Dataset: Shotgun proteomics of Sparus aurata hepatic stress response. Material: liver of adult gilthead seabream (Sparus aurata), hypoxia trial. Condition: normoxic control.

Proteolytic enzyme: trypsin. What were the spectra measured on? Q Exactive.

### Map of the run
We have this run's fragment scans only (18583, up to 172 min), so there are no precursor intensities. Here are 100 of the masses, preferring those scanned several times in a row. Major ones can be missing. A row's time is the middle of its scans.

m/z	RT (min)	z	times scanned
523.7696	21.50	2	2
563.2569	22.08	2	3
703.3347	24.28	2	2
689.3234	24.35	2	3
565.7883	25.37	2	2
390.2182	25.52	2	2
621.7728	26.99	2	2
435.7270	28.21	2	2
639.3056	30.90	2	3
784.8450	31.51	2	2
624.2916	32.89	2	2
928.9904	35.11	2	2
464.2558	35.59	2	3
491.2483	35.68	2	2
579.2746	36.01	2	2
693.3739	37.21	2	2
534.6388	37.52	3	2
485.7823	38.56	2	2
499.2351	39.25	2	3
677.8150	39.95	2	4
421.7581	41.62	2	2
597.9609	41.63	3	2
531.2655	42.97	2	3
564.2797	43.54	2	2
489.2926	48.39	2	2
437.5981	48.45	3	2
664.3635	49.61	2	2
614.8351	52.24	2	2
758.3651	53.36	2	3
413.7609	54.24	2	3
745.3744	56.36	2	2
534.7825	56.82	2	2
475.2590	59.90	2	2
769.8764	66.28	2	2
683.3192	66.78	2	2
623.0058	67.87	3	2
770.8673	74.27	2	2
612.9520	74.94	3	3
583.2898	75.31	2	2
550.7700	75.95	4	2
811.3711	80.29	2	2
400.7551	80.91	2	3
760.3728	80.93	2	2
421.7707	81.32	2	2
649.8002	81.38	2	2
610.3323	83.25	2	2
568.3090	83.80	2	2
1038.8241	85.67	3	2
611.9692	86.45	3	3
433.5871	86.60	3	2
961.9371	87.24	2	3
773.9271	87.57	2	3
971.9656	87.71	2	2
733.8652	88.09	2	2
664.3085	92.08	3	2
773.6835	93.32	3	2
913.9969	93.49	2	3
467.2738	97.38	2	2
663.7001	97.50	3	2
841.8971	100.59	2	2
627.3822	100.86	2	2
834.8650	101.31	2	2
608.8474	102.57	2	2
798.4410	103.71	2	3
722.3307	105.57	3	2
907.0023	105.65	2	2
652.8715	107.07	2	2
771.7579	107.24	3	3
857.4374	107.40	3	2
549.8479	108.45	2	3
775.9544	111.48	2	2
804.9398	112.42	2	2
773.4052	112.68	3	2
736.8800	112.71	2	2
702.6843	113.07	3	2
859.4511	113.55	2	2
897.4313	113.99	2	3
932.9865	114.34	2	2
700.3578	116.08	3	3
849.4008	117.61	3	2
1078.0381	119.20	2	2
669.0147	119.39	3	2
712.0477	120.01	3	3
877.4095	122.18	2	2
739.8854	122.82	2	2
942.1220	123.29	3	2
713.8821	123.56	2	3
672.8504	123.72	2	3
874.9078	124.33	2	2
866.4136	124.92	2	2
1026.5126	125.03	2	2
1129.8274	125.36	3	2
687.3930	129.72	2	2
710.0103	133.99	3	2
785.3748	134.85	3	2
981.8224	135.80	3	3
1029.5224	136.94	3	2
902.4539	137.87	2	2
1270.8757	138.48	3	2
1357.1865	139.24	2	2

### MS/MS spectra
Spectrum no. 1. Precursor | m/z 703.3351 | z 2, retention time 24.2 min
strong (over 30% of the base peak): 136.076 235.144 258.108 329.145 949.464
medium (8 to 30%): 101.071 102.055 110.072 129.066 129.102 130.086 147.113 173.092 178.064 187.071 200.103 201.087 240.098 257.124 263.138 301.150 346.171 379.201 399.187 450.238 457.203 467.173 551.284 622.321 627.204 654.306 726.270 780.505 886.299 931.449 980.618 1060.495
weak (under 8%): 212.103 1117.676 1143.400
Assignment: AEGAQPTEATATMK
P(correct): 99%
Protein: Vitellogenin domain-containing protein (pum2, A0A671W5P2)
Matched peaks:
101.071  imm. Q
102.055  imm. E
129.066  internal-GA
129.102  y1-H2O
130.086  y1-NH3
147.113  y1
173.092  a2
187.071  internal-EG
200.103  internal-AQ
201.087  b2
240.098  b3-H2O
257.124  internal-GAQ
258.108  b3
301.150  a4
329.145  b4
379.201  y3
399.187  internal-PTEA
450.238  y4
457.203  b5
551.284  y5
622.321  y6
931.449  y9-H2O
949.464  y9
1060.495  y10-NH3

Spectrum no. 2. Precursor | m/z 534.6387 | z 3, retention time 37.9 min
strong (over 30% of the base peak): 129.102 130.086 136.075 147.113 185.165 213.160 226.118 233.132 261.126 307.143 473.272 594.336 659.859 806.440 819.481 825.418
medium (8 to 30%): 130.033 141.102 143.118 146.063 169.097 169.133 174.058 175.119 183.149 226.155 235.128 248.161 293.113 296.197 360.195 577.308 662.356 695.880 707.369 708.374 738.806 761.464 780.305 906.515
Assignment: IVAPISDSPKPPPQR
P(correct): 90%
Protein: 6-phosphogluconolactonase (PGLS, A0A671XR35)
Matched peaks:
175.119  y1
185.165  a2
213.160  b2
577.308  y5-NH3
594.336  y5
659.859  y12++
819.481  y7
906.515  y8
Probably co-isolated: M(ox)LVAYPQTK [z=2] - y1 147.113, y2 248.161, b2 261.126, b3 360.195, y4 473.272, y6 707.369, y7 806.440

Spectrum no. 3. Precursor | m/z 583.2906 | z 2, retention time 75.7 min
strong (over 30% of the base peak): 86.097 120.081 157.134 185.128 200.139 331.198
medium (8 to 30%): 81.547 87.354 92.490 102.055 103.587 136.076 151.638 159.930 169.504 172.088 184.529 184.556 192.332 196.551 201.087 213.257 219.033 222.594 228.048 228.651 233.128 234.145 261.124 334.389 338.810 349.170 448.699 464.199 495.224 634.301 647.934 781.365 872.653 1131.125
Assignment: ALEAFGLDSDK
P(correct): 99%
Protein: Serine hydroxymethyltransferase (SHMT1, A0A671WIA5)
Matched peaks:
86.097  imm. L/I
102.055  imm. E
120.081  imm. F
157.134  a2
185.128  b2
349.170  y3
464.199  y4
634.301  y6
781.365  y7

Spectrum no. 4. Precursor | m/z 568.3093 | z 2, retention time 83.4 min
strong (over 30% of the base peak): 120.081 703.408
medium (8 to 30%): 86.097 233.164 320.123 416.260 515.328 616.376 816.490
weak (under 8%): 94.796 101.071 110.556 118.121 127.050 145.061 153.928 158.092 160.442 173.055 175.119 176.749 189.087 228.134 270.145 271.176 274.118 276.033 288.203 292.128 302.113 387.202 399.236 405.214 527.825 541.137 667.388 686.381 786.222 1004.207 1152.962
Assignment: GDFISTVQLR
P(correct): 99%
Protein: Malate dehydrogenase (MDH1, A0A671TE49)
Matched peaks:
86.097  imm. L/I
101.071  imm. Q
120.081  imm. F
145.061  a2
158.092  y1-NH3
173.055  b2
175.119  y1
189.087  internal-ST
228.134  internal-VQ
271.176  y2-NH3
288.203  y2
292.128  a3
302.113  b3-H2O
320.123  b3
399.236  y3-NH3
416.260  y3
515.328  y4
616.376  y5
686.381  y6-NH3
703.408  y6
816.490  y7

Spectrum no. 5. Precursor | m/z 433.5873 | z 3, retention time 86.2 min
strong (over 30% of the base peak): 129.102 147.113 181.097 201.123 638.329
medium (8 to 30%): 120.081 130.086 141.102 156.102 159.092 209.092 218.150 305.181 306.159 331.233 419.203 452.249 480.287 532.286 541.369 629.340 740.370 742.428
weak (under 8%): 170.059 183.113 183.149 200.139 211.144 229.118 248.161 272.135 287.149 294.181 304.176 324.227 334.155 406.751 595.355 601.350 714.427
Assignment: EPLFRDPLLAK
P(correct): 99%
Protein: 4-hydroxyphenylpyruvate dioxygenase (hpda, A0A671TRB6)
Matched peaks:
120.081  imm. F
129.102  y1-H2O
130.086  y1-NH3
147.113  y1
183.149  internal-PL-CO
200.139  y2-H2O
201.123  y2-NH3
209.092  b2-H2O
211.144  internal-PL
218.150  y2
272.135  internal-RD
304.176  internal-FR
324.227  internal-PLL
331.233  y3
406.751  y7++
419.203  internal-FRD
480.287  y8++
532.286  internal-LFRD
541.369  y5
629.340  internal-PLFRD
740.370  b6-H2O

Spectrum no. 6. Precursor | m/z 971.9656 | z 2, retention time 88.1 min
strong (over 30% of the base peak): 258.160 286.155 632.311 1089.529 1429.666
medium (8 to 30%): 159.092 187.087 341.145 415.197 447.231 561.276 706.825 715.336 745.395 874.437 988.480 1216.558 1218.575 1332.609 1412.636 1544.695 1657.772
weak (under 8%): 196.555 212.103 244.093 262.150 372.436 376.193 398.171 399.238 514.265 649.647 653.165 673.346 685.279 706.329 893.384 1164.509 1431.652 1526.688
Assignment: VWLDPNETNEIANANSR
P(correct): 99%
Protein: Ribosomal protein L19 (RPL19, A0A671W369)
Matched peaks:
159.092  imm. W
212.103  internal-PN
244.093  internal-NE
258.160  a2
262.150  y2
286.155  b2
341.145  internal-PNE
376.193  y3
399.238  b3
415.197  internal-WLD
447.231  y4
514.265  b4
561.276  y5
632.311  y6
685.279  internal-PNETNE
706.329  y13-H2O++
706.825  y13-NH3++
715.336  y13++
745.395  y7
874.437  y8
988.480  y9
1089.529  y10
1218.575  y11
1332.609  y12
1412.636  y13-NH3
1429.666  y13
1526.688  y14-H2O
1544.695  y14
1657.772  y15

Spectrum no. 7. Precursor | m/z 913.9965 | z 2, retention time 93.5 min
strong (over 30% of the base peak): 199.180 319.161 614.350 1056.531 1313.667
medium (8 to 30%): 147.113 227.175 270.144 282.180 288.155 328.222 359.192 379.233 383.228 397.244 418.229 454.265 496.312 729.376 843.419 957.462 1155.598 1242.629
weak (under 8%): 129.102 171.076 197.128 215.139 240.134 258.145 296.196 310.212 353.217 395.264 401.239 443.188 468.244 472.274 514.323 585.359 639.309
Assignment: LITSVASVVNNDPVVGDK
P(correct): 99%
Protein: Alpha-1,4 glucan phosphorylase (PYGL, A0A671WEA0)
Matched peaks:
129.102  y1-H2O
147.113  y1
197.128  internal-PV
199.180  a2
215.139  internal-IT
227.175  b2
240.134  internal-SVA-H2O
258.145  internal-SVA
270.144  internal-TSV-H2O
288.155  internal-TSV
296.196  internal-PVV
310.212  b3-H2O
319.161  y3
328.222  b3
353.217  internal-PVVG
359.192  internal-TSVA
397.244  b4-H2O
401.239  internal-ITSV
418.229  y4
443.188  internal-VNND
468.244  internal-PVVGD
496.312  b5-H2O
514.323  b5
585.359  b6
614.350  y6
729.376  y7
843.419  y8
957.462  y9
1056.531  y10
1155.598  y11
1242.629  y12
1313.667  y13

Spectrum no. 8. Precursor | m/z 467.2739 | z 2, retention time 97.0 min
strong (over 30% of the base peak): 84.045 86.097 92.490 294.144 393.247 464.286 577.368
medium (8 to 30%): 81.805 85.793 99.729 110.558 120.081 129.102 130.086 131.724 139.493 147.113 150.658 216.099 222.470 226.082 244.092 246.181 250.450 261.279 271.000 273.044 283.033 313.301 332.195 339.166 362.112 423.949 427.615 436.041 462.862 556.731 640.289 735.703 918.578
Assignment: ENLLAFVK
P(correct): 99%
Protein: Protein disulfide-isomerase (P4HB, A0A671TLY7)
Matched peaks:
84.045  imm. E-H2O
86.097  imm. L/I
120.081  imm. F
129.102  y1-H2O
130.086  y1-NH3
147.113  y1
216.099  a2
226.082  b2-H2O
244.092  b2
246.181  y2
332.195  internal-LAF
339.166  b3-H2O
393.247  y3
464.286  y4
577.368  y5

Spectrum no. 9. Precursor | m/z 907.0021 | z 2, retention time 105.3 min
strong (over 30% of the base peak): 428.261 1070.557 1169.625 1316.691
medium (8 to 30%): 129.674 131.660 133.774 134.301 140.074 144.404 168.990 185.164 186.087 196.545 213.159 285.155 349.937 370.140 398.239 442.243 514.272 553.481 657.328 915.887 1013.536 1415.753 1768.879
Assignment: LVGQVFVGGSVINDGPVR
P(correct): 90%
Protein: Methanethiol oxidase (SELENBP1, A0A671U4Y0)
Matched peaks:
185.164  a2
186.087  internal-GQ
213.159  b2
285.155  internal-VGQ
398.239  b4
428.261  y4
657.328  y6
1013.536  y10
1070.557  y11
1169.625  y12
1316.691  y13
1415.753  y14

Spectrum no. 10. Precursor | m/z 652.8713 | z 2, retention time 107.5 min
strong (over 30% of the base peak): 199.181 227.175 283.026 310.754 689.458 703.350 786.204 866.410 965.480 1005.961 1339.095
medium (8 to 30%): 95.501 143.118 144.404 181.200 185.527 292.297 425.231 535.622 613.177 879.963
Assignment: ILIEISSRM(ox)AR
P(correct): 60%
Protein: Type II GnRH receptor (gnrhr4, A0A671XCU4), if the peptide is right
Matched peaks:
199.181  a2
227.175  b2
965.480  y8

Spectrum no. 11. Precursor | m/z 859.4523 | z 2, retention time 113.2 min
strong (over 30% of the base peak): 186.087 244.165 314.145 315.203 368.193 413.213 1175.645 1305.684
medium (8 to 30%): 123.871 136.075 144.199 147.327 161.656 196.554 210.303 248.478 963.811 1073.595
Assignment: AGGQVMTFDQLALAAPK
P(correct): 90%
Protein: Ribosomal protein L18 (RPL18, A0A671XAA5)
Matched peaks:
186.087  b3
244.165  y2
314.145  b4
315.203  y3
413.213  b5
1073.595  y10
1305.684  y12

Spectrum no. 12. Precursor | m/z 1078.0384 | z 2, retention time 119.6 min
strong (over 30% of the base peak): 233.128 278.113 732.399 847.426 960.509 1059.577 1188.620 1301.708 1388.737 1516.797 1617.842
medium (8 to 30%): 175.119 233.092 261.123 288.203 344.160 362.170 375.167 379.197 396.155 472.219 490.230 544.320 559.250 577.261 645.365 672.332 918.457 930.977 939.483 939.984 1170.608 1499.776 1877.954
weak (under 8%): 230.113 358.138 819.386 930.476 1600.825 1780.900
Assignment: YNPYTQSIEVLDSTQQLR
P(correct): 99%
Protein: Phenylalanine-4-hydroxylase (PAH, A0A671WT04)
Matched peaks:
175.119  y1
230.113  internal-TQ
233.128  internal-PY-CO
261.123  internal-PY
278.113  b2
288.203  y2
344.160  internal-PYT-H2O
358.138  b3-NH3
362.170  internal-PYT
375.167  b3
490.230  internal-PYTQ
544.320  y4
577.261  internal-PYTQS
645.365  y5
732.399  y6
847.426  y7
930.476  y16-H2O++
930.977  y16-NH3++
939.483  y16++
939.984  y16++ 13C
960.509  y8
1059.577  y9
1170.608  y10-H2O
1188.620  y10
1301.708  y11
1388.737  y12
1499.776  y13-NH3
1516.797  y13
1600.825  y14-NH3
1617.842  y14
1780.900  y15
1877.954  y16

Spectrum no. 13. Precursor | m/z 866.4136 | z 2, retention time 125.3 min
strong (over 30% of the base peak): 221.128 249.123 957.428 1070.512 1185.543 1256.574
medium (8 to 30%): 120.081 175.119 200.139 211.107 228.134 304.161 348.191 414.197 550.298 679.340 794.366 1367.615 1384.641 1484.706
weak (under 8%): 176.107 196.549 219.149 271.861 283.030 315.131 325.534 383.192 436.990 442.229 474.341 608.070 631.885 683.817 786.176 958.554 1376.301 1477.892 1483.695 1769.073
Assignment: TFVQADIYDEFVER
P(correct): 99%
Protein: aldehyde dehydrogenase (NAD(+)) (ALDH2, A0A671XID6)
Matched peaks:
120.081  imm. F
175.119  y1
200.139  internal-VQ-CO
221.128  a2
228.134  internal-VQ
249.123  b2
304.161  y2
315.131  internal-QAD
348.191  b3
414.197  internal-VQAD
550.298  y4
679.340  y5
683.817  y11-H2O++
794.366  y6
957.428  y7
1070.512  y8
1185.543  y9
1256.574  y10
1367.615  y11-NH3
1384.641  y11
1483.695  y12
1484.706  y12 13C

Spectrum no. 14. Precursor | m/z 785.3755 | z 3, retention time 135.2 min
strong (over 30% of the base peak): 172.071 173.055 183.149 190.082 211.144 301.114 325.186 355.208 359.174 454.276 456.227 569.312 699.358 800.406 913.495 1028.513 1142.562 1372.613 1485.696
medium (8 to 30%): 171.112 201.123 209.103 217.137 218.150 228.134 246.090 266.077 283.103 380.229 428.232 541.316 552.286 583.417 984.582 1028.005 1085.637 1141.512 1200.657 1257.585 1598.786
Assignment: DGQPLNMILDDGGDLTNMVHAK
P(correct): 99%
Protein: adenosylhomocysteinase (AHCY, A0A671UQ44)
Matched peaks:
173.055  b2
183.149  internal-PL-CO
201.123  y2-NH3
209.103  internal-HA
211.144  internal-PL
218.150  y2
228.134  internal-LN
246.090  internal-NM
283.103  b3-H2O
301.114  b3
325.186  internal-PLN
355.208  y3
359.174  internal-LNM
454.276  y4
456.227  internal-PLNM
569.312  internal-PLNMI
699.358  y6
800.406  y7
913.495  y8
1028.513  y9
1142.562  y11
1257.585  y12
1372.613  y13
1485.696  y14
1598.786  y15

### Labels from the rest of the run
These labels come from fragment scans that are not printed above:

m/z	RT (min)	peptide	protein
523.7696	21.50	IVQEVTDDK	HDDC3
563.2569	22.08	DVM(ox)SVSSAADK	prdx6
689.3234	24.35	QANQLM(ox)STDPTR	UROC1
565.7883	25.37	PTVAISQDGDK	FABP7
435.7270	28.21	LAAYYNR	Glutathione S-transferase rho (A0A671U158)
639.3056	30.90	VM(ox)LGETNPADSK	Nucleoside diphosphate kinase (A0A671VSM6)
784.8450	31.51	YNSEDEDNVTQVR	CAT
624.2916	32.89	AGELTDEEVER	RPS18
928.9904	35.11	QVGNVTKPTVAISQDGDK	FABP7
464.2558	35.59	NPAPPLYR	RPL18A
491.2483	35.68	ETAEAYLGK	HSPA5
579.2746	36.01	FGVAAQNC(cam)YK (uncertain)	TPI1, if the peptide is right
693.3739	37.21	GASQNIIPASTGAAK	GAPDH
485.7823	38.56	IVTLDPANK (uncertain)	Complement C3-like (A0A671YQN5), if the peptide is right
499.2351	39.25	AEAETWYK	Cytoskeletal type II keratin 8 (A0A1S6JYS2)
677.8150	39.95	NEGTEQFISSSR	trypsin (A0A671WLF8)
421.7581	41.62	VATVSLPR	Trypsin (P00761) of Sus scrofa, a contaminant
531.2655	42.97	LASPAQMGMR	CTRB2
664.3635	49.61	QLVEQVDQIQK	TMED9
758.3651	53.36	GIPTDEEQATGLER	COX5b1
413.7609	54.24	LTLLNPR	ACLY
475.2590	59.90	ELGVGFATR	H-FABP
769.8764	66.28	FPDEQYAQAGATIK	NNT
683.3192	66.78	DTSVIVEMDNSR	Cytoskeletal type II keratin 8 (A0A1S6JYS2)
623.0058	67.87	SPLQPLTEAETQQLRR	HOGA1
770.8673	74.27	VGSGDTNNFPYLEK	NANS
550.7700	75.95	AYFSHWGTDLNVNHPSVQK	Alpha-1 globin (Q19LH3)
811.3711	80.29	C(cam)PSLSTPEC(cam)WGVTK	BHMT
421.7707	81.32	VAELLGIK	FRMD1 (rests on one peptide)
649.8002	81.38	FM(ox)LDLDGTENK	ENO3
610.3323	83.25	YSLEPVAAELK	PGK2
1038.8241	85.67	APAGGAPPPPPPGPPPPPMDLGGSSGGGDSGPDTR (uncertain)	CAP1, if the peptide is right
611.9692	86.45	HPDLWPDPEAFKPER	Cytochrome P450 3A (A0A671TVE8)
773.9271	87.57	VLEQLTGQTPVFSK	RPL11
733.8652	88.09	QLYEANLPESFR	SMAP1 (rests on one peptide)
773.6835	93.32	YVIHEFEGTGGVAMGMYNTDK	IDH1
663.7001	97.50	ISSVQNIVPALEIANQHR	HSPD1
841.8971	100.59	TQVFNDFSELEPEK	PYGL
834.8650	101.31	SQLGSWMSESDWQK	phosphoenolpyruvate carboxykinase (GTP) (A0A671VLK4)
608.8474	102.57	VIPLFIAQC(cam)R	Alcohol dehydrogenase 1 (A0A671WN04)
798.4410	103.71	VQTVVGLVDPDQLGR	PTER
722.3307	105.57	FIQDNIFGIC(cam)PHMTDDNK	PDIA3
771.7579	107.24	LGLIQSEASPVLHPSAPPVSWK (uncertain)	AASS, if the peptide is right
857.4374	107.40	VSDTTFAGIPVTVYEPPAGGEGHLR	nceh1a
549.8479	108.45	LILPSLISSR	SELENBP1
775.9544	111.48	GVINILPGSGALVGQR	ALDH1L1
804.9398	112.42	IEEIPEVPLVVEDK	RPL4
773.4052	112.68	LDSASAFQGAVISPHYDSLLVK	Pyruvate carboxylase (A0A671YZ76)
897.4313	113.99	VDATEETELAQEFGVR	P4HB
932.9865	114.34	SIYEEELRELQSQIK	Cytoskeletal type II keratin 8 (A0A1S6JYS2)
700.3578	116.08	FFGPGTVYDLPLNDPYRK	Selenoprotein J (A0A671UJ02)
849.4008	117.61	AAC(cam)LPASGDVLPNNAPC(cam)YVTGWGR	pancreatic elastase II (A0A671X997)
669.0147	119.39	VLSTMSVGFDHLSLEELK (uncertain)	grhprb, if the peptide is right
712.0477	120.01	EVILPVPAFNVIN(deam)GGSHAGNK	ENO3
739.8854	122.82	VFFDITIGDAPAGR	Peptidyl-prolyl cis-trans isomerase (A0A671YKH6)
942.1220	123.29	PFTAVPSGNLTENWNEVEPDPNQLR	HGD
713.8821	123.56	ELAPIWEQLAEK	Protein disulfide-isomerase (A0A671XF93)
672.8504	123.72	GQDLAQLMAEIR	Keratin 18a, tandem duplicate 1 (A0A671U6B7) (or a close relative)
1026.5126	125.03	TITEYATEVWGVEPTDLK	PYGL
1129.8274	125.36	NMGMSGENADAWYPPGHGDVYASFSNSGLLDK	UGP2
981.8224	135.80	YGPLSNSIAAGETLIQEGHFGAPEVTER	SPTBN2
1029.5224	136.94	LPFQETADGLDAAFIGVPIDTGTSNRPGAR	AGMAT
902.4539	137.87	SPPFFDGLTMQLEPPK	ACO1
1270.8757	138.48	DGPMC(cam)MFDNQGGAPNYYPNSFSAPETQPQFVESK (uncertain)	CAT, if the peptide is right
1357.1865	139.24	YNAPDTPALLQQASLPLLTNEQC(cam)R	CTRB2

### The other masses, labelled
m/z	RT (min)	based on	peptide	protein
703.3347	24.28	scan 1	AEGAQPTEATATMK	pum2
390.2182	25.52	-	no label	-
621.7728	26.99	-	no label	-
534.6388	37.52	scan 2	IVAPISDSPKPPPQR	PGLS
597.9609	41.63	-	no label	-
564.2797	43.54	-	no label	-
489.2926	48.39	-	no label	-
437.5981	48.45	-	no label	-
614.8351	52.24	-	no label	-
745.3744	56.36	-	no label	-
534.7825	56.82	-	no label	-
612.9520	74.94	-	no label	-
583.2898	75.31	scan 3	ALEAFGLDSDK	SHMT1
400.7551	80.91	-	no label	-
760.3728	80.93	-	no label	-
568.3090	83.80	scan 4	GDFISTVQLR	MDH1
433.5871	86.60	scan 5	EPLFRDPLLAK	hpda
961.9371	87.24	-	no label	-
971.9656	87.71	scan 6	VWLDPNETNEIANANSR	RPL19
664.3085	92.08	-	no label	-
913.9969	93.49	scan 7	LITSVASVVNNDPVVGDK	PYGL
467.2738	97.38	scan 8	ENLLAFVK	P4HB
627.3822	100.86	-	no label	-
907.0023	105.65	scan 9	LVGQVFVGGSVINDGPVR	SELENBP1
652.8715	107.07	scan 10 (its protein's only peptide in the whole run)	ILIEISSRM(ox)AR (uncertain)	gnrhr4, if the peptide is right (rests on one peptide)
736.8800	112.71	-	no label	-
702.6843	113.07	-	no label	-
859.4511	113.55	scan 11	AGGQVMTFDQLALAAPK	RPL18
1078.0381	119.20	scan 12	YNPYTQSIEVLDSTQQLR	PAH
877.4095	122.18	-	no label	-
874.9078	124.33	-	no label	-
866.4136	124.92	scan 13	TFVQADIYDEFVER	ALDH2
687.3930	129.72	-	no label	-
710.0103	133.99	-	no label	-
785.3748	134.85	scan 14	DGQPLNMILDDGGDLTNMVHAK	AHCY

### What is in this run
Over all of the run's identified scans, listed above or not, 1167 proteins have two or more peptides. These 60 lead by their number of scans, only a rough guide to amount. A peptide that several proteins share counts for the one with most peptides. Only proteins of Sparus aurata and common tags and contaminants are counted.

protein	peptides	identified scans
Fatty acid-binding protein, liver-type (Q4QY75)	14	160
Actin gamma 1 (actb2, A0A671WC55)	23	116
Ba1 globin, like (HBE1, A0A671UR14)	14	106
Betaine homocysteine methyltransferase (BHMT, Q1KMD2)	25	85
Fatty acid synthase (FASN, A0A671VHI6)	60	83
Fructose-bisphosphate aldolase B (aldob, P53447)	27	83
Alpha-1,4 glucan phosphorylase (PYGL, A0A671WEA0)	42	79
Elongation factor 1-alpha (LOC115578802, A0A671YVJ2)	18	75
ATP-citrate synthase (ACLY, A0A671XM43)	37	74
trypsin (LOC115566653, A0A671WLF8)	19	74
Cytoskeletal type II keratin 8 (A0A1S6JYS2)	40	72
ATP synthase subunit beta (ATP5F1B, A0A671YXY2)	27	61
Pyruvate carboxylase (PC, A0A671YZ76)	38	60
Aldehyde dehydrogenase 1 family member L1 (ALDH1L1, A0A671UEE5)	39	56
Beta-enolase (ENO3, A0A671TWN1)	13	55
Protein disulfide-isomerase (P4HB, A0A671TLY7)	27	53
Methanethiol oxidase (SELENBP1, A0A671U4Y0)	23	51
phosphoenolpyruvate carboxykinase (GTP) (LOC115570473, A0A671VLK4)	31	49
adenosylhomocysteinase (AHCY, A0A671UQ44)	17	49
Cellular retinoic acid-binding protein 1 (FABP7, A0A671TSV1)	11	47
Elongation factor 2 (EEF2, A0A671UK57)	33	46
Keratin 15 (krt94, A0A671TYG4)	23	46
Uncharacterized oxidoreductase YjmC-like (LOC115587339, A0A671UD72)	16	46
Alpha-2 globin (Q19LH2)	7	46
Endoplasmic reticulum chaperone BIP (HSPA5, A0A671V0X6)	24	45
Apolipoprotein A-I (apoa1, O42175)	18	45
Myosin-9 (MYH9, A0A671YF98)	37	44
Ribosome binding protein 1a (RRBP1, A0A671YV38)	34	44
Isocitrate dehydrogenase [NADP] (IDH1, A0A671YFF8)	21	44
Soluble scavenger receptor cysteine-rich domain-containing protein SSC5D (LOC115573554, A0A671VY82)	38	43
ATP synthase subunit alpha (ATP5F1A, A0A671TQ15)	23	42
Clathrin heavy chain (cltca, A0A671V0B5)	36	41
Keratin 18a, tandem duplicate 1 (LOC115585319, A0A671U6B7)	27	41
glutathione transferase (gstt1a, A0A671X715)	12	41
Endoplasmin (HSP90B1, A0A671XH81)	29	40
aldehyde dehydrogenase (NAD(+)) (ALDH2, A0A671XID6)	22	38
IQ motif containing GTPase activating protein 2 (IQGAP2, A0A671TM12)	33	37
Cytoplasmic aconitate hydratase (ACO1, A0A671UBD4)	28	37
4-hydroxyphenylpyruvate dioxygenase (hpda, A0A671TRB6)	18	37
Protein disulfide-isomerase (PDIA3, A0A671XUZ4)	22	36
Catalase (CAT, M9P0A8)	22	36
Complement C3-like (LOC115582874, A0A671YQN5)	32	35
Spectrin alpha chain, non-erythrocytic 1 (SPTAN1, A0A671Y1K4)	31	35
Phosphoglucomutase 1 (efcab7, A0A671W698)	25	35
Tubulin beta chain (A0A671YHJ9)	18	35
Alpha-1 globin (LOC115576217, Q19LH3)	10	35
Vigilin (HDLBP, A0A671VJ82)	26	34
Staphylococcal nuclease domain-containing protein (SND1, A0A671Z3A8)	25	34
Serotransferrin (Tf, F2YLA1)	22	34
Formimidoyltransferase-cyclodeaminase (FTCD, A0A671YZ77)	19	33
Protein disulfide-isomerase (LOC115582785, A0A671XF93)	19	33
glutamate dehydrogenase [NAD(P)(+)] (GLUD2, A0A671YX47)	18	33
UTP--glucose-1-phosphate uridylyltransferase (UGP2, A0A671WT44)	16	33
Serine hydroxymethyltransferase (SHMT1, A0A671WIA5)	22	32
1,4-alpha-glucan branching enzyme (GBE1, A0A671V463)	21	32
Glyceraldehyde-3-phosphate dehydrogenase (GAPDH, A0A671WIK2)	15	32
Glutathione S-transferase rho (LOC115579343, A0A671U158)	15	31
Malate dehydrogenase (MDH1, A0A671TE49)	14	31
Vitellogenin domain-containing protein (apobb.1, A0A671W882)	28	29
Alcohol dehydrogenase 1 (LOC115566466, A0A671WN04)	19	29